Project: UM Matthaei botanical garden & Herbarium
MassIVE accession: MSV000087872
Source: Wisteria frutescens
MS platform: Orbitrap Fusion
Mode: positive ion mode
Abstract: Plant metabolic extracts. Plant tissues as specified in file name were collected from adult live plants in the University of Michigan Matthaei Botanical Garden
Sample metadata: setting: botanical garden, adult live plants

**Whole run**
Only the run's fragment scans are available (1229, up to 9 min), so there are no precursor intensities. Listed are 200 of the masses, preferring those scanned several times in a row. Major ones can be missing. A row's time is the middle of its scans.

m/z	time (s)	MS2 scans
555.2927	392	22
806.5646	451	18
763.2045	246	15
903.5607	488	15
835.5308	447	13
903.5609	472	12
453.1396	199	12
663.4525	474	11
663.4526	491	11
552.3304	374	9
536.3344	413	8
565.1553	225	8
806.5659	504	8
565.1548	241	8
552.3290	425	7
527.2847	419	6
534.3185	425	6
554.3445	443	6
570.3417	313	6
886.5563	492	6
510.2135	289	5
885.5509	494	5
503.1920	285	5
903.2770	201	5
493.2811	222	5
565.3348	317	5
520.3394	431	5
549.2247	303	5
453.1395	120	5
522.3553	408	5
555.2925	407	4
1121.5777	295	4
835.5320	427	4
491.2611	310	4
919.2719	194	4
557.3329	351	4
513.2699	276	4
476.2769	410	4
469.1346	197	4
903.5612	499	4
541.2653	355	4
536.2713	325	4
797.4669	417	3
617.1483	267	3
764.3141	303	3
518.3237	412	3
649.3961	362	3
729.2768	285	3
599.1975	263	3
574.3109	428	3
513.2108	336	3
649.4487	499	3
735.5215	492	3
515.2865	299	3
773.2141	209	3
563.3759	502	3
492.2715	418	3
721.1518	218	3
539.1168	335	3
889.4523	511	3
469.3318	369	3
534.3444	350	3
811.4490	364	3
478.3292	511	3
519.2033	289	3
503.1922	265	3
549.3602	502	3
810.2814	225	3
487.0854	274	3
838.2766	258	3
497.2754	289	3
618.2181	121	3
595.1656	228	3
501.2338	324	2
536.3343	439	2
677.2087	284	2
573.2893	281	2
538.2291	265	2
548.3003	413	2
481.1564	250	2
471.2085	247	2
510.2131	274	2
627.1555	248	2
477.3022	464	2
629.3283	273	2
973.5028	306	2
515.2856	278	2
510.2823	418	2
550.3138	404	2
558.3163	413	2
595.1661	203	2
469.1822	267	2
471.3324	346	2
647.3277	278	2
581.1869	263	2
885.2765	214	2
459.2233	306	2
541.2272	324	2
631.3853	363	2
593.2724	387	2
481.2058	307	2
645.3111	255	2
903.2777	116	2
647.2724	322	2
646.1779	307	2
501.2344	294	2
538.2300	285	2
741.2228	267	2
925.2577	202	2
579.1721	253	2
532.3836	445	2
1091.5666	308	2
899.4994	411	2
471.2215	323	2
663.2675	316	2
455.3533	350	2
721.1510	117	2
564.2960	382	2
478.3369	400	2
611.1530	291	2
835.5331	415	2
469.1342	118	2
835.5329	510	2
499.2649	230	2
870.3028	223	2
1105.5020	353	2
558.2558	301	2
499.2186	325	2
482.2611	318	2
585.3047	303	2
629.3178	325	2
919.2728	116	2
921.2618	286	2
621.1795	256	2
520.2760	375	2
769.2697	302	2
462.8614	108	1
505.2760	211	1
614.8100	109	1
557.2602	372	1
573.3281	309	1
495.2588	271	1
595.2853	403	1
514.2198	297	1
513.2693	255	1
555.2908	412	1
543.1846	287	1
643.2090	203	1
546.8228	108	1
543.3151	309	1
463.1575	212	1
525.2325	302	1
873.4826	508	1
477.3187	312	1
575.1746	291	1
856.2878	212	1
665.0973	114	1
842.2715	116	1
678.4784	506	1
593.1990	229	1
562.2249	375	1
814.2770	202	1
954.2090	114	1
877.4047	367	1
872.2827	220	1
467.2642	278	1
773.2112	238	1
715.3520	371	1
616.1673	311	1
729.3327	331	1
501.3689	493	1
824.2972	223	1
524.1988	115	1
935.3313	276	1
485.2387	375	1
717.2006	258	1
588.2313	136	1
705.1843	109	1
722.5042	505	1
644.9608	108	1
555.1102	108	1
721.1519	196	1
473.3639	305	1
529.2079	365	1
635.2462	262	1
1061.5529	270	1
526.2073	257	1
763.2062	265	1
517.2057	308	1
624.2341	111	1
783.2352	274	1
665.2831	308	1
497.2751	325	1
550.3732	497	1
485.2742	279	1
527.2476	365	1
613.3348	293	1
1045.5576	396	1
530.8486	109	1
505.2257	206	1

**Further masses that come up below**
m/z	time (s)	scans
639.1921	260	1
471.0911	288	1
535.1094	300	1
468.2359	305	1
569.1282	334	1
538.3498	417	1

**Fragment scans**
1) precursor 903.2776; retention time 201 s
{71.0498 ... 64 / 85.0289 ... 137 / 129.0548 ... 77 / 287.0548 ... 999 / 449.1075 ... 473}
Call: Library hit: C(OC1OC(C)C(O)C(O)C1O)C1OC(Oc2c(-c3ccc(O)cc3)oc3cc(OC4OC(CO)C(O)C(O)C4OC4OC(C)C(O)C(O)C4O)cc(O)c3c2=O)C(O)C(O)C1O; C39H50O24; [M+H]+. No standard was run, so an isomer is possible.
Fragment ions:
- m/z 449.1075 C21H21O11+
- m/z 287.0548 C15H11O6+
- m/z 129.0548 C6H9O3+
- m/z 85.0289 C4H5O2+
- m/z 71.0498 C4H7O+

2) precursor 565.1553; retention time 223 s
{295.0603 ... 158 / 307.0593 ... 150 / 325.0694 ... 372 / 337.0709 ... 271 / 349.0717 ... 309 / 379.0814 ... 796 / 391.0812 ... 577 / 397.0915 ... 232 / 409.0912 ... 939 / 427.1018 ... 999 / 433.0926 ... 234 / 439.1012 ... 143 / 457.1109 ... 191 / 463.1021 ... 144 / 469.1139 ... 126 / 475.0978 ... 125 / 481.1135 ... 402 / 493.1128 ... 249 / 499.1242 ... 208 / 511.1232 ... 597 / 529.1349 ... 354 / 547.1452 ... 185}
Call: Isoschaftoside, C26H28O14, [M+H]+, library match (level 2). SMILES C1(O)C(O)C(CO)OC(c2c(O)c(C3OCC(O)C(O)C3O)c(O)c3c(=O)cc(-c4ccc(O)cc4)oc23)C1O The isomer Schaftoside (O=c1cc(-c2ccc(O)cc2)oc2c(C3OCC(O)C(O)C3O)c(O)c(C3OC(CO)C(O)C(O)C3O)c(O)c12) fits about as well.
Fragment ions:
- m/z 529.1349 C26H25O12+ loss of 2 H2O
- m/z 511.1232 C26H23O11+ loss of 3 H2O
- m/z 499.1242 C25H23O11+
- m/z 493.1128 C26H21O10+
- m/z 481.1135 C25H21O10+
- m/z 469.1139 C24H21O10+
- m/z 463.1021 C25H19O9+
- m/z 457.1109 C23H21O10+
- m/z 439.1012 C23H19O9+
- m/z 433.0926 C24H17O8+
- m/z 427.1018 C22H19O9+
- m/z 397.0915 C21H17O8+
- m/z 337.0709 C19H13O6+
- m/z 325.0694 C18H13O6+
- m/z 307.0593 C18H11O5+
- m/z 295.0603 C17H11O5+

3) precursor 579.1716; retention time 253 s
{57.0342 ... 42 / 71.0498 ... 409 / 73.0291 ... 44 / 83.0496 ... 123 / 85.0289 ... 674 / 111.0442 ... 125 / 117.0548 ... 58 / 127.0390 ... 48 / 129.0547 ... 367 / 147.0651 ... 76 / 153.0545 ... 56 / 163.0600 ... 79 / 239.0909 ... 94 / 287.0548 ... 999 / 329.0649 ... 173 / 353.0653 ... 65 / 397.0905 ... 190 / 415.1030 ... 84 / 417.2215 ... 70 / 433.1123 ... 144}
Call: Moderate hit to Kaempferitrin, c1(OC2OC(C)C(O)C(O)C2O)cc(O)c2c(=O)c(OC3OC(C)C(O)C(O)C3O)c(-c3ccc(O)cc3)oc2c1; C27H30O14 as [M+H]+. The formula is firmer than the structure.
Fragment ions:
- m/z 433.1123 C21H21O10+
- m/z 287.0548 C15H11O6+
- m/z 147.0651 C6H11O4+
- m/z 129.0547 C6H9O3+
- m/z 85.0289 C4H5O2+
- m/z 71.0498 C4H7O+
- m/z 57.0342 C3H5O+

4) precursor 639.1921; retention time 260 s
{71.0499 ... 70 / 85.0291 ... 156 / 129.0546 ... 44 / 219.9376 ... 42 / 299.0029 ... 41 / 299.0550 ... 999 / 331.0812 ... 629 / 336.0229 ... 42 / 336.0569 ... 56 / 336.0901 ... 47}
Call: [M+H]+ of C29H34O16; probably Ombuoside, COc1cc(O)c2c(=O)c(OC3OC(COC4OC(C)C(O)C(O)C4O)C(O)C(O)C3O)c(-c3ccc(OC)c(O)c3)oc2c1 or a near isomer.
Fragment ions:
- m/z 331.0812 C17H15O7+
- m/z 299.0550 C16H11O6+
- m/z 299.0029 C11H7O10+
- m/z 129.0546 C6H9O3+
- m/z 85.0291 C4H5O2+
- m/z 71.0499 C4H7O+

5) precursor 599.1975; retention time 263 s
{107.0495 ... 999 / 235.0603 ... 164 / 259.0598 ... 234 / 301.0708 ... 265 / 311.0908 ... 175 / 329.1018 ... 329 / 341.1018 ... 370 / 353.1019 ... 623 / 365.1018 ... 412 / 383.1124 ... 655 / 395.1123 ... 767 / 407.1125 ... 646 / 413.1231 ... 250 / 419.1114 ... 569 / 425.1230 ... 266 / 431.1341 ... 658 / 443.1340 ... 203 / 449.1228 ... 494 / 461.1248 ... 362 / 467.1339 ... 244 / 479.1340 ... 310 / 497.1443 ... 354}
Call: [M+H]+ of C27H34O15, probably Phloretin + C-Hex, C-Hex, O=C(CCc1ccc(O)cc1)c1c(O)c(C2OC(CO)C(O)C(O)C2O)c(O)c(C2OC(CO)C(O)C(O)C2O)c1O.
Fragment ions:
- m/z 497.1443 C26H25O10+
- m/z 479.1340 C26H23O9+
- m/z 467.1339 C25H23O9+
- m/z 449.1228 C25H21O8+
- m/z 431.1341 C22H23O9+
- m/z 419.1114 C24H19O7+
- m/z 341.1018 C19H17O6+
- m/z 329.1018 C18H17O6+
- m/z 311.0908 C18H15O5+
- m/z 301.0708 C16H13O6+
- m/z 259.0598 C14H11O5+
- m/z 235.0603 C12H11O5+
- m/z 107.0495 C7H7O+ hydroxybenzyl
Ranked candidates for C27H34O15 [M+H]+:
- Phloretin + C-Hex, C-Hex, O=C(CCc1ccc(O)cc1)c1c(O)c(C2OC(CO)C(O)C(O)C2O)c(O)c(C2OC(CO)C(O)C(O)C2O)c1O 0.75
- O=C(CCc1cc(C2OC(CO)C(O)C(O)C2O)c(O)c(C2OC(CO)C(O)C(O)C2O)c1)c1c(O)cc(O)cc1O 0.04
- other 0.21

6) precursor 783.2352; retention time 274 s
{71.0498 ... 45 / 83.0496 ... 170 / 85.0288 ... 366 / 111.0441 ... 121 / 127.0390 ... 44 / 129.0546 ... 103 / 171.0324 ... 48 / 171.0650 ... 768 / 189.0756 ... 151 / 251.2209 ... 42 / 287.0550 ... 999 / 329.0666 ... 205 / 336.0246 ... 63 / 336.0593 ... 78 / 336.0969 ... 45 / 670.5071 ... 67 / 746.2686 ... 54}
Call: [M+H]+ of C35H42O20; a weak lead is CC(=O)OC1C(C)OC(Oc2cc(O)c3c(=O)c(OC4OC(COC5OC(C)C(O)C(O)C5O)C(O)C(O)C4O)c(-c4ccc(O)cc4)oc3c2)C(O)C1O or something close to it.
Fragment ions:
- m/z 329.0666 C17H13O7+
- m/z 287.0550 C15H11O6+
- m/z 189.0756 C8H13O5+
- m/z 171.0650 C8H11O4+
- m/z 129.0546 C6H9O3+
- m/z 127.0390 C6H7O3+
- m/z 111.0441 C6H7O2+
- m/z 85.0288 C4H5O2+
- m/z 83.0496 C5H7O+
- m/z 71.0498 C4H7O+

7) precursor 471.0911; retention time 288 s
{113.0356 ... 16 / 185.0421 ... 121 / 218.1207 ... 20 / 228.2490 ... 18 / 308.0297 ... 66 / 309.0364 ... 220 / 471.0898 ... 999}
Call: Kaempferol-3-O-glucoside, O=c1c(OC2OC(CO)C(O)C(O)C2O)c(-c2ccc(O)cc2)oc2cc(O)cc(O)c12 or a close isomer (C21H20O11, [M+Na]+).
Fragment ions:
- m/z 471.0898 C21H20NaO11+ (precursor)
- m/z 309.0364 C15H10NaO6+
- m/z 308.0297 C15H9NaO6+•
- m/z 185.0421 C6H10NaO5+
Ranked candidates for C21H20O11 [M+Na]+:
- Kaempferol-3-O-glucoside, O=c1c(OC2OC(CO)C(O)C(O)C2O)c(-c2ccc(O)cc2)oc2cc(O)cc(O)c12 0.41
- kaempferol 3-O-glucofuranoside, O=c1c(OC2OC(C(O)CO)C(O)C2O)c(-c2ccc(O)cc2)oc2cc(O)cc(O)c12 0.04
- other 0.55

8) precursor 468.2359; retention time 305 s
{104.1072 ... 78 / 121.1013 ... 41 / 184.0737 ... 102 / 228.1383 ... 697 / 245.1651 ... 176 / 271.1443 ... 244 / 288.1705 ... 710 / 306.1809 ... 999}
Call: A weak lead: LPC 12:2;O2, C20H38NO9P, [M+H]+. This scan alone may not settle the call.
Fragment ions:
- m/z 306.1809 C14H29NO4P+
- m/z 288.1705 C14H27NO3P+
- m/z 271.1443 C14H24O3P+
- m/z 228.1383 C15H18NO+
- m/z 184.0737 C5H15NO4P+
- m/z 121.1013 C9H13+
- m/z 104.1072 C5H14NO+

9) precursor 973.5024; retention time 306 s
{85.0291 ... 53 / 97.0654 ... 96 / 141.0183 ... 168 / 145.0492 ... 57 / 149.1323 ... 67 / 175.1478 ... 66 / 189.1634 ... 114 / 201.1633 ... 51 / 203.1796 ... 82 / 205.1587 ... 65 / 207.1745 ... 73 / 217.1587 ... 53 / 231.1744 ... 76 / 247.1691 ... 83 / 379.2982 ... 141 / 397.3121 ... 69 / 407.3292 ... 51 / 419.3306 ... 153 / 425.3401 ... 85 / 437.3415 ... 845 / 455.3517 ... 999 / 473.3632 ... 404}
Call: [M+H]+ of C48H76O20; a weak lead is CC1(C)CCC2(C(=O)OC3OC(CO)C(O)C(O)C3O)CCC3(C)C(=CCC4C5(C)CCC(OC6OC(C(=O)O)C(O)C(O)C6OC6OC(CO)C(O)C(O)C6O)C(C)(CO)C5CCC43C)C2C1 or something close to it.
Fragment ions:
- m/z 473.3632 C30H49O4+
- m/z 455.3517 C30H47O3+
- m/z 437.3415 C30H45O2+
- m/z 425.3401 C29H45O2+
- m/z 419.3306 C30H43O+
- m/z 407.3292 C29H43O+
- m/z 397.3121 C27H41O2+
- m/z 379.2982 C27H39O+
- m/z 247.1691 C16H23O2+
- m/z 231.1744 C16H23O+
- m/z 217.1587 C15H21O+
- m/z 207.1745 C14H23O+
- m/z 205.1587 C14H21O+
- m/z 203.1796 C15H23+
- m/z 201.1633 C15H21+
- m/z 189.1634 C14H21+
- m/z 175.1478 C13H19+
- m/z 149.1323 C11H17+
- m/z 145.0492 C6H9O4+
- m/z 141.0183 C6H5O4+
- m/z 97.0654 C6H9O+
- m/z 85.0291 C4H5O2+

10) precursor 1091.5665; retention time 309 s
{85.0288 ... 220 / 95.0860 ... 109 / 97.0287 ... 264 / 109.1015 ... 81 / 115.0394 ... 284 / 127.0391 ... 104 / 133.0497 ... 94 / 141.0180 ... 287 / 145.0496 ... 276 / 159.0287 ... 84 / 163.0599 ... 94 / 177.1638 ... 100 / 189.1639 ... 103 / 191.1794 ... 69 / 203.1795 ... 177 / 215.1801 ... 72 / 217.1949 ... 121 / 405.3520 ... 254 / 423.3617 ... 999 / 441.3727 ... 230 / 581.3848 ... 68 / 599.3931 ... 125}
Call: CC1(C)CC2C3=CCC4C5(C)CCC(OC6OC(C(=O)O)C(O)C(O)C6OC6OC(CO)C(O)C(O)C6OC6OC(CO)C(O)C(O)C6O)C(C)(CO)C5CCC4(C)C3(C)CCC2(C)CC1OC1OCC(O)C(O)C1O or a close isomer (C53H86O23, [M+H]+).
Fragment ions:
- m/z 441.3727 C30H49O2+
- m/z 423.3617 C30H47O+
- m/z 405.3520 C30H45+
- m/z 217.1949 C16H25+
- m/z 215.1801 C16H23+
- m/z 203.1795 C15H23+
- m/z 191.1794 C14H23+
- m/z 189.1639 C14H21+
- m/z 177.1638 C13H21+
- m/z 163.0599 C6H11O5+
- m/z 159.0287 C6H7O5+
- m/z 145.0496 C6H9O4+
- m/z 141.0180 C6H5O4+
- m/z 133.0497 C5H9O4+
- m/z 127.0391 C6H7O3+
- m/z 115.0394 C5H7O3+
- m/z 109.1015 C8H13+
- m/z 97.0287 C5H5O2+
- m/z 95.0860 C7H11+
- m/z 85.0288 C4H5O2+

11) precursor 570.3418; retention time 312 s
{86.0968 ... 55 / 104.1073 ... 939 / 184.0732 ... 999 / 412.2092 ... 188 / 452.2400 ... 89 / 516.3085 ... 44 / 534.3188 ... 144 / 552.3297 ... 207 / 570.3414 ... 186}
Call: A weak lead: LPC 18:1;O3, C26H52NO10P, [M+H]+.
Fragment ions:
- m/z 570.3414 C26H53NO10P+ (precursor)
- m/z 552.3297 C26H51NO9P+ loss of H2O
- m/z 534.3188 C26H49NO8P+ loss of 2 H2O
- m/z 516.3085 C26H47NO7P+ loss of 3 H2O
- m/z 452.2400 C20H39NO8P+
- m/z 412.2092 C17H35NO8P+
- m/z 184.0732 C5H15NO4P+
- m/z 104.1073 C5H14NO+
- m/z 86.0968 C5H12N+

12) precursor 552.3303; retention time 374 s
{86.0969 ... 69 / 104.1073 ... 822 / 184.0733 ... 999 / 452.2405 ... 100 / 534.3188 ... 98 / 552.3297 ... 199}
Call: A weak lead: LPC 18:2;O2, C26H50NO9P, [M+H]+.
Fragment ions:
- m/z 552.3297 C26H51NO9P+ (precursor)
- m/z 534.3188 C26H49NO8P+ loss of H2O
- m/z 452.2405 C20H39NO8P+
- m/z 184.0733 C5H15NO4P+
- m/z 104.1073 C5H14NO+
- m/z 86.0969 C5H12N+

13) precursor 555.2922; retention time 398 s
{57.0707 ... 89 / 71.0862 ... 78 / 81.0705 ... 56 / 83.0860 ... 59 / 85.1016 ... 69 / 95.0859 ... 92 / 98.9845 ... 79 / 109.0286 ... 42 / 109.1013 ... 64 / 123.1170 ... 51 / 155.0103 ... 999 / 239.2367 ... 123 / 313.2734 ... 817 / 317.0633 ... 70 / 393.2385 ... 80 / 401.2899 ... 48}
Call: A weak lead: LPI 16:0, C25H49O12P, [M+H-H2O]+.
Fragment ions:
- m/z 401.2899 C22H41O6+
- m/z 393.2385 C19H38O6P+
- m/z 317.0633 C9H18O10P+
- m/z 313.2734 C19H37O3+
- m/z 239.2367 C16H31O+
- m/z 155.0103 C3H8O5P+
- m/z 123.1170 C9H15+
- m/z 109.1013 C8H13+
- m/z 109.0286 C6H5O2+
- m/z 98.9845 H4O4P+
- m/z 95.0859 C7H11+
- m/z 85.1016 C6H13+
- m/z 83.0860 C6H11+
- m/z 81.0705 C6H9+
- m/z 71.0862 C5H11+
- m/z 57.0707 C4H9+

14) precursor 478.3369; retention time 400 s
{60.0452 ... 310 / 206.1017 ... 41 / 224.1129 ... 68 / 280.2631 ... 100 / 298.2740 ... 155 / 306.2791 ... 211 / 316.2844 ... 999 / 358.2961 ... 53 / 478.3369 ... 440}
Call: A weak lead: HexCer 18:0;O2, C24H47NO8, [M+H]+.
Fragment ions:
- m/z 478.3369 C24H48NO8+ (precursor)
- m/z 358.2961 C20H40NO4+
- m/z 316.2844 C18H38NO3+
- m/z 298.2740 C18H36NO2+
- m/z 280.2631 C18H34NO+
- m/z 224.1129 C8H18NO6+
- m/z 206.1017 C8H16NO5+
- m/z 60.0452 C2H6NO+

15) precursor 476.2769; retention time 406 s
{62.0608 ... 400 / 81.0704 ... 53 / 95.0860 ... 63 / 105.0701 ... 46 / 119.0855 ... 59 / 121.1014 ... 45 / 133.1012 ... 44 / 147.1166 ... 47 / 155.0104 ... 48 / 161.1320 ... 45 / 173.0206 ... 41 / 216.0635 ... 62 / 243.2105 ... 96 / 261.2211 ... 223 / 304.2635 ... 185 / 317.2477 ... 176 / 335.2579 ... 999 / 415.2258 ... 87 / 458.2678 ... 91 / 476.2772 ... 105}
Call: Fragments are those of a lysophosphatidylethanolamine. Mass fits LPE 18:3, C23H42NO7P, as [M+H]+.
Fragment ions:
- m/z 476.2772 C23H43NO7P+ (precursor)
- m/z 458.2678 C23H41NO6P+ loss of H2O
- m/z 415.2258 C21H36O6P+ loss of C2H7NO
- m/z 335.2579 C21H35O3+
- m/z 317.2477 C21H33O2+
- m/z 304.2635 C20H34NO+
- m/z 261.2211 C18H29O+
- m/z 243.2105 C18H27+
- m/z 216.0635 C5H15NO6P+
- m/z 173.0206 C3H10O6P+
- m/z 161.1320 C12H17+
- m/z 155.0104 C3H8O5P+
- m/z 147.1166 C11H15+
- m/z 133.1012 C10H13+
- m/z 121.1014 C9H13+
- m/z 119.0855 C9H11+
- m/z 105.0701 C8H9+
- m/z 95.0860 C7H11+
- m/z 81.0704 C6H9+
- m/z 62.0608 C2H8NO+

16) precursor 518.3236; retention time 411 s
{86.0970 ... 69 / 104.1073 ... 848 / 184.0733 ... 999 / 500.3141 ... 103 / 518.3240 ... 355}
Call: Fragments are those of a lysophosphatidylcholine. Mass fits LPC 18:3, C26H48NO7P, as [M+H]+.
Fragment ions:
- m/z 518.3240 C26H49NO7P+ (precursor)
- m/z 500.3141 C26H47NO6P+ loss of H2O
- m/z 184.0733 C5H15NO4P+
- m/z 104.1073 C5H14NO+
- m/z 86.0970 C5H12N+

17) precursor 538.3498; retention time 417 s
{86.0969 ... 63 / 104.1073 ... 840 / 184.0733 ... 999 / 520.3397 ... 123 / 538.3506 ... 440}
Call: [M+H]+ of LPC 18:1;O, C26H52NO8P.
Fragment ions:
- m/z 538.3506 C26H53NO8P+ (precursor)
- m/z 520.3397 C26H51NO7P+ loss of H2O
- m/z 184.0733 C5H15NO4P+
- m/z 104.1073 C5H14NO+
- m/z 86.0969 C5H12N+

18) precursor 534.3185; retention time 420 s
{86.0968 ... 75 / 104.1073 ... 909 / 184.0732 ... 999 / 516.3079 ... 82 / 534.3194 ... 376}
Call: Likely the lipid PC 18:2 (C26H48NO8P, [M+H]+).
Fragment ions:
- m/z 534.3194 C26H49NO8P+ (precursor)
- m/z 516.3079 C26H47NO7P+ loss of H2O
- m/z 184.0732 C5H15NO4P+
- m/z 104.1073 C5H14NO+
- m/z 86.0968 C5H12N+

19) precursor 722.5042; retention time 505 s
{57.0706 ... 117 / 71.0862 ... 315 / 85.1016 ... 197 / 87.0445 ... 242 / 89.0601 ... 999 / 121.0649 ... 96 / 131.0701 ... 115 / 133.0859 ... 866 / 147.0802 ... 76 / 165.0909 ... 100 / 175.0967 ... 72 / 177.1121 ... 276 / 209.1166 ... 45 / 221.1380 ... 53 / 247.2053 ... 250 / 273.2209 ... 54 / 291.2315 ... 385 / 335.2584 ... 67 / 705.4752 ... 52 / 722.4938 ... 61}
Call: [M+NH4]+ of C37H68O12; a weak lead is CCCCCCCCCc1ccc(OCCOCCOCCOCCOCCOCCOCCOCCOCCOCCOCCO)cc1 or something close to it.
Fragment ions:
- m/z 705.4752 C37H69O12+ loss of NH3
- m/z 335.2584 C21H35O3+
- m/z 291.2315 C19H31O2+
- m/z 273.2209 C19H29O+
- m/z 247.2053 C17H27O+
- m/z 221.1380 C10H21O5+
- m/z 209.1166 C12H17O3+
- m/z 177.1121 C8H17O4+
- m/z 175.0967 C8H15O4+
- m/z 165.0909 C10H13O2+
- m/z 147.0802 C10H11O+
- m/z 133.0859 C6H13O3+
- m/z 131.0701 C6H11O3+
- m/z 121.0649 C8H9O+
- m/z 89.0601 C4H9O2+
- m/z 87.0445 C4H7O2+
- m/z 85.1016 C6H13+
- m/z 71.0862 C5H11+
- m/z 57.0706 C4H9+
Ranked candidates for C37H68O12 [M+NH4]+:
- CCCCCCCCCc1ccc(OCCOCCOCCOCCOCCOCCOCCOCCOCCOCCOCCO)cc1 0.37
- CCCCCCC(C)(C)c1ccc(OCCOCCOCCOCCOCCOCCOCCOCCOCCOCCOCCO)cc1 0.11
- CCC(C)CCC(CC)c1ccc(OCCOCCOCCOCCOCCOCCOCCOCCOCCOCCOCCO)cc1 0.06
- other 0.46

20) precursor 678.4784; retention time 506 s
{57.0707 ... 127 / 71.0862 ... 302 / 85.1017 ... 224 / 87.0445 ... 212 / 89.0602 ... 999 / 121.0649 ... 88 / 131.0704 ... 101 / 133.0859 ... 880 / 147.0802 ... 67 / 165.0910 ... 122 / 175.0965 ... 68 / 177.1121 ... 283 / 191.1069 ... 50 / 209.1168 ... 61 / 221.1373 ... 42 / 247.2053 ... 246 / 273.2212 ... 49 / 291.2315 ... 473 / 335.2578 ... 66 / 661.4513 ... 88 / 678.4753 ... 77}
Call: [M+NH4]+ of C35H64O11; a weak lead is CCCCCCCCCc1ccc(OCCOCCOCCOCCOCCOCCOCCOCCOCCOCCO)cc1 or something close to it. Likely class: Phenol ethers.
Fragment ions:
- m/z 678.4753 C35H68NO11+ (precursor)
- m/z 661.4513 C35H65O11+ loss of NH3
- m/z 335.2578 C21H35O3+
- m/z 291.2315 C19H31O2+
- m/z 273.2212 C19H29O+
- m/z 247.2053 C17H27O+
- m/z 221.1373 C10H21O5+
- m/z 209.1168 C12H17O3+
- m/z 191.1069 C12H15O2+
- m/z 177.1121 C8H17O4+
- m/z 175.0965 C8H15O4+
- m/z 165.0910 C10H13O2+
- m/z 147.0802 C10H11O+
- m/z 133.0859 C6H13O3+
- m/z 131.0704 C6H11O3+
- m/z 121.0649 C8H9O+
- m/z 89.0602 C4H9O2+
- m/z 87.0445 C4H7O2+
- m/z 85.1017 C6H13+
- m/z 71.0862 C5H11+
- m/z 57.0707 C4H9+
Ranked candidates for C35H64O11 [M+NH4]+:
- CCCCCCCCCc1ccc(OCCOCCOCCOCCOCCOCCOCCOCCOCCOCCO)cc1 0.18
- CCCCCCC(C)(C)c1ccc(OCCOCCOCCOCCOCCOCCOCCOCCOCCOCCO)cc1 0.14
- CC(C)CC(C)CC(C)c1ccc(OCCOCCOCCOCCOCCOCCOCCOCCOCCOCCO)cc1 0.06
- other 0.62

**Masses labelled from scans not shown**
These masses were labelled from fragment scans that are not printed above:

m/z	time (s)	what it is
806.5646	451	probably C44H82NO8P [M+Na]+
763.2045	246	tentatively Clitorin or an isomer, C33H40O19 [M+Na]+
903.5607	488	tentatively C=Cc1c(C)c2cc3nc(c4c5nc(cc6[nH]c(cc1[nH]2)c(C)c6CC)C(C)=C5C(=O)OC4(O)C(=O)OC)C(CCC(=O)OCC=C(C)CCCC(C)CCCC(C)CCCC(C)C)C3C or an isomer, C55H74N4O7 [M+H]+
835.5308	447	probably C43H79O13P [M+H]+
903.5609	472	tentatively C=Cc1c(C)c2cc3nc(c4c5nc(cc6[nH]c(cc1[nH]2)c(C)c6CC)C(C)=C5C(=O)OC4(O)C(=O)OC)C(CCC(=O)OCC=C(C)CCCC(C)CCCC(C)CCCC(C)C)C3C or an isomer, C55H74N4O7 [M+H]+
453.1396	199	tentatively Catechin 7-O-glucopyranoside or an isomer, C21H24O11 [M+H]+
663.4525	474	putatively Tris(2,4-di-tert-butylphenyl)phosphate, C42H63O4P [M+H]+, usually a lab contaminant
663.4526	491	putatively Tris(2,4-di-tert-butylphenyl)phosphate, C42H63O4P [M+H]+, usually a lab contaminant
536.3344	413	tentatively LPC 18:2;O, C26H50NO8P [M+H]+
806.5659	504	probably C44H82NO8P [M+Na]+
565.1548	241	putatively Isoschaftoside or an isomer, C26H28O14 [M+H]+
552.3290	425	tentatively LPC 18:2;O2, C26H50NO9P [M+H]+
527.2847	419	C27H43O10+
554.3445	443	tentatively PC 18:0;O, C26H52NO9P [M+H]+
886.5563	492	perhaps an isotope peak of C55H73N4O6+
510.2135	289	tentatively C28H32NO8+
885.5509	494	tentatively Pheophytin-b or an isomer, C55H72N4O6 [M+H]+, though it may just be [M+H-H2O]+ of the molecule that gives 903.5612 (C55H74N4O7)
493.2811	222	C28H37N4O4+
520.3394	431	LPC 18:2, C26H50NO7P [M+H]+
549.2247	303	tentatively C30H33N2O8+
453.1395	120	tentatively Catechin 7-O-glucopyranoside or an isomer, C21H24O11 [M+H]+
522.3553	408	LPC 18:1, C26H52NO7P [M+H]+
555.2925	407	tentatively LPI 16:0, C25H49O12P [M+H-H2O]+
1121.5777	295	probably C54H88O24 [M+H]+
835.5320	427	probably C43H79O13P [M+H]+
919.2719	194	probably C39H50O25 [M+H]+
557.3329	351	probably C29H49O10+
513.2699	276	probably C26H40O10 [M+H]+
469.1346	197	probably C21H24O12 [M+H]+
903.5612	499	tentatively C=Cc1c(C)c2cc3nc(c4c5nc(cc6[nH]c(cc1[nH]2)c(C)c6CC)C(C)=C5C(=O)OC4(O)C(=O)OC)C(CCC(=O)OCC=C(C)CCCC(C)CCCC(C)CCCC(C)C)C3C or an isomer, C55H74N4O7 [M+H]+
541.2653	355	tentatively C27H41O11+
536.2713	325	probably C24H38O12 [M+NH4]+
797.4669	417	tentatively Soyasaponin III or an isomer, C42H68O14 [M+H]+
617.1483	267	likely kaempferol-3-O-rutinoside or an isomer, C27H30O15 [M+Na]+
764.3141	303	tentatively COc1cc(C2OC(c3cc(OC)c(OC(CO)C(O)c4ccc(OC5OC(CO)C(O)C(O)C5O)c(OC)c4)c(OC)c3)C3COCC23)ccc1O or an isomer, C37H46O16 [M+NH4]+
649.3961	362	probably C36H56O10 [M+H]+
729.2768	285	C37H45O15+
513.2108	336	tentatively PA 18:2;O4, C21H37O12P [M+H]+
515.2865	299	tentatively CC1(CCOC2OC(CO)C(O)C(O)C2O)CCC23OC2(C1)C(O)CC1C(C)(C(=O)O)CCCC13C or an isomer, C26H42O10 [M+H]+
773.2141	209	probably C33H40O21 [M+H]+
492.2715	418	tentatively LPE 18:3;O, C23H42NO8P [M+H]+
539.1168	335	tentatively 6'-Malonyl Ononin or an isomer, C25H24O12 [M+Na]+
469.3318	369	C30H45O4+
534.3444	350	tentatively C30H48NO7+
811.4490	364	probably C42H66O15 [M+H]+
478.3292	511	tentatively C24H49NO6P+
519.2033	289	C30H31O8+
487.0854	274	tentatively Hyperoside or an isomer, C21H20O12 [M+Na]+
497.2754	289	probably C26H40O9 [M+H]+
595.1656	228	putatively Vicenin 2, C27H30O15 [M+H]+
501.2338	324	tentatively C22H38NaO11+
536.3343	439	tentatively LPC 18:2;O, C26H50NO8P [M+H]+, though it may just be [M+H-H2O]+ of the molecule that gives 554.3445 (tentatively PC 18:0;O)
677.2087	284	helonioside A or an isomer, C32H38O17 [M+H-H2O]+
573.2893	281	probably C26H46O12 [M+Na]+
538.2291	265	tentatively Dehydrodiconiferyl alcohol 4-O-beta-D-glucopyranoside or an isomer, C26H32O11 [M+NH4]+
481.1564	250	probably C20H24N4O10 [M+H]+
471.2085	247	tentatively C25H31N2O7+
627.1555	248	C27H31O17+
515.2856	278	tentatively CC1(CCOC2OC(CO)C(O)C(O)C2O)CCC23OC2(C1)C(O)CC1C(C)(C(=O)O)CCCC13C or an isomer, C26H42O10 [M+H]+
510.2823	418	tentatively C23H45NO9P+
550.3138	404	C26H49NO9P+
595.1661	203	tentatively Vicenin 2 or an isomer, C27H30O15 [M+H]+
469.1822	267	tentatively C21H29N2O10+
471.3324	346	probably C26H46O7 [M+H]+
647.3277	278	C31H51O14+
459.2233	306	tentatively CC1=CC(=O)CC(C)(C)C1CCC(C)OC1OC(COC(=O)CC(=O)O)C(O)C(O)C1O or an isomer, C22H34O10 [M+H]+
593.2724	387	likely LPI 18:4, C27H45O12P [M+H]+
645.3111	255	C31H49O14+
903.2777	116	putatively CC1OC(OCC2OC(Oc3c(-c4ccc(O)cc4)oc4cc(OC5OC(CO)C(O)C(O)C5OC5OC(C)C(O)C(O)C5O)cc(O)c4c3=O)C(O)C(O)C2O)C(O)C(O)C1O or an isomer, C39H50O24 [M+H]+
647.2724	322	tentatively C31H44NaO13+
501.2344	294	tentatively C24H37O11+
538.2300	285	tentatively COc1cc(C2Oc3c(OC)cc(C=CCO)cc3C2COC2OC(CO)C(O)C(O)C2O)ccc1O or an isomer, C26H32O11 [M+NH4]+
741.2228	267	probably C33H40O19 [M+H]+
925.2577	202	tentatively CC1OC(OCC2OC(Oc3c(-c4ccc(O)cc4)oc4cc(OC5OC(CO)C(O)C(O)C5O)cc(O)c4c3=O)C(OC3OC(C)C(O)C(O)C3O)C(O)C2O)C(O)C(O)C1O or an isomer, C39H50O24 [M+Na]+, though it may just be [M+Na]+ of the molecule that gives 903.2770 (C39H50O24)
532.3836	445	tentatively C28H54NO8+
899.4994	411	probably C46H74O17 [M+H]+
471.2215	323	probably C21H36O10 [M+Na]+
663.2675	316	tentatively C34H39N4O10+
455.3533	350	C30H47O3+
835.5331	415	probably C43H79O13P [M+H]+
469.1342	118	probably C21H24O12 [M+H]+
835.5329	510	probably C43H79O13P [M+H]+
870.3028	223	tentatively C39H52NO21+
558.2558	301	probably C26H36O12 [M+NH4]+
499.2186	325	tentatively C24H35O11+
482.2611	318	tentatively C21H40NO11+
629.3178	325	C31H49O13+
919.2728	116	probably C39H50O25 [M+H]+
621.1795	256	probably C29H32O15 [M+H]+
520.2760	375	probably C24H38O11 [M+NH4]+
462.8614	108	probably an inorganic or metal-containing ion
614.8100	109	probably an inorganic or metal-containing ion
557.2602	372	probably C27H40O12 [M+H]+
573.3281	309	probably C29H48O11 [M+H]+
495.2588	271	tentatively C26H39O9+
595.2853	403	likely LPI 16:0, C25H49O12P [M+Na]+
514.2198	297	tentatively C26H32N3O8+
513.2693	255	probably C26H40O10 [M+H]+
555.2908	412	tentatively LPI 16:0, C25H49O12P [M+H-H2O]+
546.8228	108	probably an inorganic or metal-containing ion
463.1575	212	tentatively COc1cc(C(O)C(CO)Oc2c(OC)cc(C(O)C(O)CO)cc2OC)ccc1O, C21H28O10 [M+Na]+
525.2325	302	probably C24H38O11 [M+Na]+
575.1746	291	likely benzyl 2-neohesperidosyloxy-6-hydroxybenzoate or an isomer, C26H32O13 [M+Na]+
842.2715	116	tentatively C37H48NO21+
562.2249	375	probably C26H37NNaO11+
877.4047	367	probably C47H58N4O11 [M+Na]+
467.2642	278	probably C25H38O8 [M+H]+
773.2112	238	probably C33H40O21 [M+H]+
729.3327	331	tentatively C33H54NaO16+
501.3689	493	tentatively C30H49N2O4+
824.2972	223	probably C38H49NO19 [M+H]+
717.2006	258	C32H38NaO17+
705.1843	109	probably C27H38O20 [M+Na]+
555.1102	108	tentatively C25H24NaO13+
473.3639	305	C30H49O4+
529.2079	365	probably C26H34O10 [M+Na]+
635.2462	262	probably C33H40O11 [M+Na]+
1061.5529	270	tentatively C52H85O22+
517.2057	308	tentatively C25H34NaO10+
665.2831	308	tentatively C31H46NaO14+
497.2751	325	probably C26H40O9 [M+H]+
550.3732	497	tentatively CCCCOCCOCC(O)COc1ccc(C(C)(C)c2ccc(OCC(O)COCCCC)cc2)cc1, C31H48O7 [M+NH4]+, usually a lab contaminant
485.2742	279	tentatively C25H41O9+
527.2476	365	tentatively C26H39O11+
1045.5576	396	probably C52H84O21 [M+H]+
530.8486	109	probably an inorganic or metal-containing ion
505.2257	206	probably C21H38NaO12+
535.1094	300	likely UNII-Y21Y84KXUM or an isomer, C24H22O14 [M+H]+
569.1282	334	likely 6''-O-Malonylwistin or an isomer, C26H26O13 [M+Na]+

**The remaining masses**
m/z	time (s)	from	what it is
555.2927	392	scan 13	tentatively LPI 16:0, C25H49O12P [M+H-H2O]+
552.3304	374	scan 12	tentatively LPC 18:2;O2, C26H50NO9P [M+H]+
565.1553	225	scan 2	putatively Isoschaftoside or an isomer, C26H28O14 [M+H]+
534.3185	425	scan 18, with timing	likely PC 18:2, C26H48NO8P [M+H]+, though it may just be [M+H-H2O]+ of the molecule that gives 552.3290 (tentatively LPC 18:2;O2)
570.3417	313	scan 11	tentatively LPC 18:1;O3, C26H52NO10P [M+H]+
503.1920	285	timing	probably [M+H-H2O]+ of the molecule that gives 538.2300 (C26H32O11)
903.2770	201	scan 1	putatively CC1OC(OCC2OC(Oc3c(-c4ccc(O)cc4)oc4cc(OC5OC(CO)C(O)C(O)C5OC5OC(C)C(O)C(O)C5O)cc(O)c4c3=O)C(O)C(O)C2O)C(O)C(O)C1O or an isomer, C39H50O24 [M+H]+
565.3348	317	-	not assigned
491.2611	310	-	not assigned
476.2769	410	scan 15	LPE 18:3, C23H42NO7P [M+H]+
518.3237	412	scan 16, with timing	LPC 18:3, C26H48NO7P [M+H]+, though it may just be [M+H-H2O]+ of the molecule that gives 536.3344 (tentatively LPC 18:2;O)
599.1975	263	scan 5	likely Phloretin + C-Hex, C-Hex, C27H34O15 [M+H]+
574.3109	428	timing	probably [M+Na]+ of the molecule that gives 552.3290 (tentatively LPC 18:2;O2)
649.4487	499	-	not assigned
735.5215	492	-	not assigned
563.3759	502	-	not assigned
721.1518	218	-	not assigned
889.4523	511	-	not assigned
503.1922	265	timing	probably [M+H-H2O]+ of the molecule that gives 538.2291 (C26H32O11)
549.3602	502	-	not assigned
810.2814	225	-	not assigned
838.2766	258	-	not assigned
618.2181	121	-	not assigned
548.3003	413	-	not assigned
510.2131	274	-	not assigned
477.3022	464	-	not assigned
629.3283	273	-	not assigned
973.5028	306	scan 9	tentatively CC1(C)CCC2(C(=O)OC3OC(CO)C(O)C(O)C3O)CCC3(C)C(=CCC4C5(C)CCC(OC6OC(C(=O)O)C(O)C(O)C6OC6OC(CO)C(O)C(O)C6O)C(C)(CO)C5CCC43C)C2C1 or an isomer, C48H76O20 [M+H]+
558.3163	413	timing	probably [M+Na]+ of the molecule that gives 536.3344 (tentatively LPC 18:2;O)
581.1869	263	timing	probably [M+H-H2O]+ of the molecule that gives 599.1975 (likely Phloretin + C-Hex, C-Hex)
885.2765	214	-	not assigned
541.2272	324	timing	probably [M+Na]+ of the molecule that gives 536.2713 (C24H38O12)
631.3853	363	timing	probably [M+H-H2O]+ of the molecule that gives 649.3961 (C36H56O10)
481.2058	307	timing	probably [M+Na]+ of the molecule that gives 459.2233 (C22H34O10)
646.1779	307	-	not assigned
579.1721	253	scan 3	tentatively Kaempferitrin or an isomer, C27H30O14 [M+H]+
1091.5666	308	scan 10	CC1(C)CC2C3=CCC4C5(C)CCC(OC6OC(C(=O)O)C(O)C(O)C6OC6OC(CO)C(O)C(O)C6OC6OC(CO)C(O)C(O)C6O)C(C)(CO)C5CCC4(C)C3(C)CCC2(C)CC1OC1OCC(O)C(O)C1O or an isomer, C53H86O23 [M+H]+
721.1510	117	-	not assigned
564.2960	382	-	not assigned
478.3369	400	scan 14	tentatively HexCer 18:0;O2, C24H47NO8 [M+H]+
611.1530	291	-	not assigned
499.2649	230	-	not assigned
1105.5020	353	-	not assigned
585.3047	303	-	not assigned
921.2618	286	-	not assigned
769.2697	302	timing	probably [M+Na]+ of the molecule that gives 764.3141 (C37H46O16)
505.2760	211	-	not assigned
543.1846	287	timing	probably [M+Na]+ of the molecule that gives 538.2300 (C26H32O11)
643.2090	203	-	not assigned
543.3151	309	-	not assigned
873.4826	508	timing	probably [M+K]+ of the molecule that gives 835.5329 (C43H79O13P)
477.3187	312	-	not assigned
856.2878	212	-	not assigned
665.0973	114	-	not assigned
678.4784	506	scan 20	tentatively CCCCCCCCCc1ccc(OCCOCCOCCOCCOCCOCCOCCOCCOCCOCCO)cc1 or an isomer, C35H64O11 [M+NH4]+, usually a lab contaminant
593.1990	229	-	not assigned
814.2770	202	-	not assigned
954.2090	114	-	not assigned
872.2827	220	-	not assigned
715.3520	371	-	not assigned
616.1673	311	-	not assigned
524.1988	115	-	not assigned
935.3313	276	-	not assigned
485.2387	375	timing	probably [M+H-H2O]+ of the molecule that gives 520.2760 (C24H38O11)
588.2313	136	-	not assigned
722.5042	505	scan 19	tentatively CCCCCCCCCc1ccc(OCCOCCOCCOCCOCCOCCOCCOCCOCCOCCOCCO)cc1 or an isomer, C37H68O12 [M+NH4]+, usually a lab contaminant
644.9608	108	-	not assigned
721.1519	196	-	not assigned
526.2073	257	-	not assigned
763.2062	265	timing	probably [M+Na]+ of the molecule that gives 741.2228 (C33H40O19)
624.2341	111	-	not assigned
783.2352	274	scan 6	tentatively CC(=O)OC1C(C)OC(Oc2cc(O)c3c(=O)c(OC4OC(COC5OC(C)C(O)C(O)C5O)C(O)C(O)C4O)c(-c4ccc(O)cc4)oc3c2)C(O)C1O or an isomer, C35H42O20 [M+H]+
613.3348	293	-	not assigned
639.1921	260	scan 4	likely Ombuoside or an isomer, C29H34O16 [M+H]+
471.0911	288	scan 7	Kaempferol-3-O-glucoside or an isomer, C21H20O11 [M+Na]+
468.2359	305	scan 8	tentatively LPC 12:2;O2, C20H38NO9P [M+H]+
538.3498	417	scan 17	LPC 18:1;O, C26H52NO8P [M+H]+

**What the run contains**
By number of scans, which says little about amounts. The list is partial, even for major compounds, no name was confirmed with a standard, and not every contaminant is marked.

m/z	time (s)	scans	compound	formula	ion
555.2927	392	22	tentatively LPI 16:0	C25H49O12P	[M+H-H2O]+
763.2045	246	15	tentatively Clitorin or an isomer	C33H40O19	[M+Na]+
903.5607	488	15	tentatively C=Cc1c(C)c2cc3nc(c4c5nc(cc6[nH]c(cc1[nH]2)c(C)c6CC)C(C)=C5C(=O)OC4(O)C(=O)OC)C(CCC(=O)OCC=C(C)CCCC(C)CCCC(C)CCCC(C)C)C3C or an isomer	C55H74N4O7	[M+H]+
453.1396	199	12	tentatively Catechin 7-O-glucopyranoside or an isomer	C21H24O11	[M+H]+
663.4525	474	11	putatively Tris(2,4-di-tert-butylphenyl)phosphate, usually a lab contaminant	C42H63O4P	[M+H]+
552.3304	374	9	tentatively LPC 18:2;O2	C26H50NO9P	[M+H]+
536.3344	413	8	tentatively LPC 18:2;O	C26H50NO8P	[M+H]+
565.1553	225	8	putatively Isoschaftoside or an isomer	C26H28O14	[M+H]+
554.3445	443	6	tentatively PC 18:0;O	C26H52NO9P	[M+H]+
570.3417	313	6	tentatively LPC 18:1;O3	C26H52NO10P	[M+H]+
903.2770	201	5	putatively CC1OC(OCC2OC(Oc3c(-c4ccc(O)cc4)oc4cc(OC5OC(CO)C(O)C(O)C5OC5OC(C)C(O)C(O)C5O)cc(O)c4c3=O)C(O)C(O)C2O)C(O)C(O)C1O or an isomer	C39H50O24	[M+H]+
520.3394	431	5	LPC 18:2	C26H50NO7P	[M+H]+
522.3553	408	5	LPC 18:1	C26H52NO7P	[M+H]+
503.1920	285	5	tentatively COc1cc(C2Oc3c(OC)cc(C=CCO)cc3C2COC2OC(CO)C(O)C(O)C2O)ccc1O or an isomer	C26H32O11	probably [M+H-H2O]+
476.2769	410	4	LPE 18:3	C23H42NO7P	[M+H]+
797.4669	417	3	tentatively Soyasaponin III or an isomer	C42H68O14	[M+H]+
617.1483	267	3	likely kaempferol-3-O-rutinoside or an isomer	C27H30O15	[M+Na]+
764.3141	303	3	tentatively COc1cc(C2OC(c3cc(OC)c(OC(CO)C(O)c4ccc(OC5OC(CO)C(O)C(O)C5O)c(OC)c4)c(OC)c3)C3COCC23)ccc1O or an isomer	C37H46O16	[M+NH4]+
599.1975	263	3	likely Phloretin + C-Hex, C-Hex	C27H34O15	[M+H]+
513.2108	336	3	tentatively PA 18:2;O4	C21H37O12P	[M+H]+
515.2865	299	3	tentatively CC1(CCOC2OC(CO)C(O)C(O)C2O)CCC23OC2(C1)C(O)CC1C(C)(C(=O)O)CCCC13C or an isomer	C26H42O10	[M+H]+
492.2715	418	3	tentatively LPE 18:3;O	C23H42NO8P	[M+H]+
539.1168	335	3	tentatively 6'-Malonyl Ononin or an isomer	C25H24O12	[M+Na]+
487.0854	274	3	tentatively Hyperoside or an isomer	C21H20O12	[M+Na]+
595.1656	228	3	putatively Vicenin 2	C27H30O15	[M+H]+
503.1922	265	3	tentatively Dehydrodiconiferyl alcohol 4-O-beta-D-glucopyranoside or an isomer	C26H32O11	probably [M+H-H2O]+
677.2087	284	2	helonioside A or an isomer	C32H38O17	[M+H-H2O]+
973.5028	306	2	tentatively CC1(C)CCC2(C(=O)OC3OC(CO)C(O)C(O)C3O)CCC3(C)C(=CCC4C5(C)CCC(OC6OC(C(=O)O)C(O)C(O)C6OC6OC(CO)C(O)C(O)C6O)C(C)(CO)C5CCC43C)C2C1 or an isomer	C48H76O20	[M+H]+
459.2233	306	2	tentatively CC1=CC(=O)CC(C)(C)C1CCC(C)OC1OC(COC(=O)CC(=O)O)C(O)C(O)C1O or an isomer	C22H34O10	[M+H]+
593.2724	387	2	likely LPI 18:4	C27H45O12P	[M+H]+
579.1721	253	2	tentatively Kaempferitrin or an isomer	C27H30O14	[M+H]+
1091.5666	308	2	CC1(C)CC2C3=CCC4C5(C)CCC(OC6OC(C(=O)O)C(O)C(O)C6OC6OC(CO)C(O)C(O)C6OC6OC(CO)C(O)C(O)C6O)C(C)(CO)C5CCC4(C)C3(C)CCC2(C)CC1OC1OCC(O)C(O)C1O or an isomer	C53H86O23	[M+H]+
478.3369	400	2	tentatively HexCer 18:0;O2	C24H47NO8	[M+H]+
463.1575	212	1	tentatively COc1cc(C(O)C(CO)Oc2c(OC)cc(C(O)C(O)CO)cc2OC)ccc1O	C21H28O10	[M+Na]+
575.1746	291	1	likely benzyl 2-neohesperidosyloxy-6-hydroxybenzoate or an isomer	C26H32O13	[M+Na]+
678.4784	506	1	tentatively CCCCCCCCCc1ccc(OCCOCCOCCOCCOCCOCCOCCOCCOCCOCCO)cc1 or an isomer, usually a lab contaminant	C35H64O11	[M+NH4]+
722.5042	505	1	tentatively CCCCCCCCCc1ccc(OCCOCCOCCOCCOCCOCCOCCOCCOCCOCCOCCO)cc1 or an isomer, usually a lab contaminant	C37H68O12	[M+NH4]+
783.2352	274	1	tentatively CC(=O)OC1C(C)OC(Oc2cc(O)c3c(=O)c(OC4OC(COC5OC(C)C(O)C(O)C5O)C(O)C(O)C4O)c(-c4ccc(O)cc4)oc3c2)C(O)C1O or an isomer	C35H42O20	[M+H]+
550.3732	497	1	tentatively CCCCOCCOCC(O)COc1ccc(C(C)(C)c2ccc(OCC(O)COCCCC)cc2)cc1, usually a lab contaminant	C31H48O7	[M+NH4]+
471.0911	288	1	Kaempferol-3-O-glucoside or an isomer	C21H20O11	[M+Na]+
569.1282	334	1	likely 6''-O-Malonylwistin or an isomer	C26H26O13	[M+Na]+
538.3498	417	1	LPC 18:1;O	C26H52NO8P	[M+H]+
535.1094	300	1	likely UNII-Y21Y84KXUM or an isomer	C24H22O14	[M+H]+
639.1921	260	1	likely Ombuoside or an isomer	C29H34O16	[M+H]+
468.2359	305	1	tentatively LPC 12:2;O2	C20H38NO9P	[M+H]+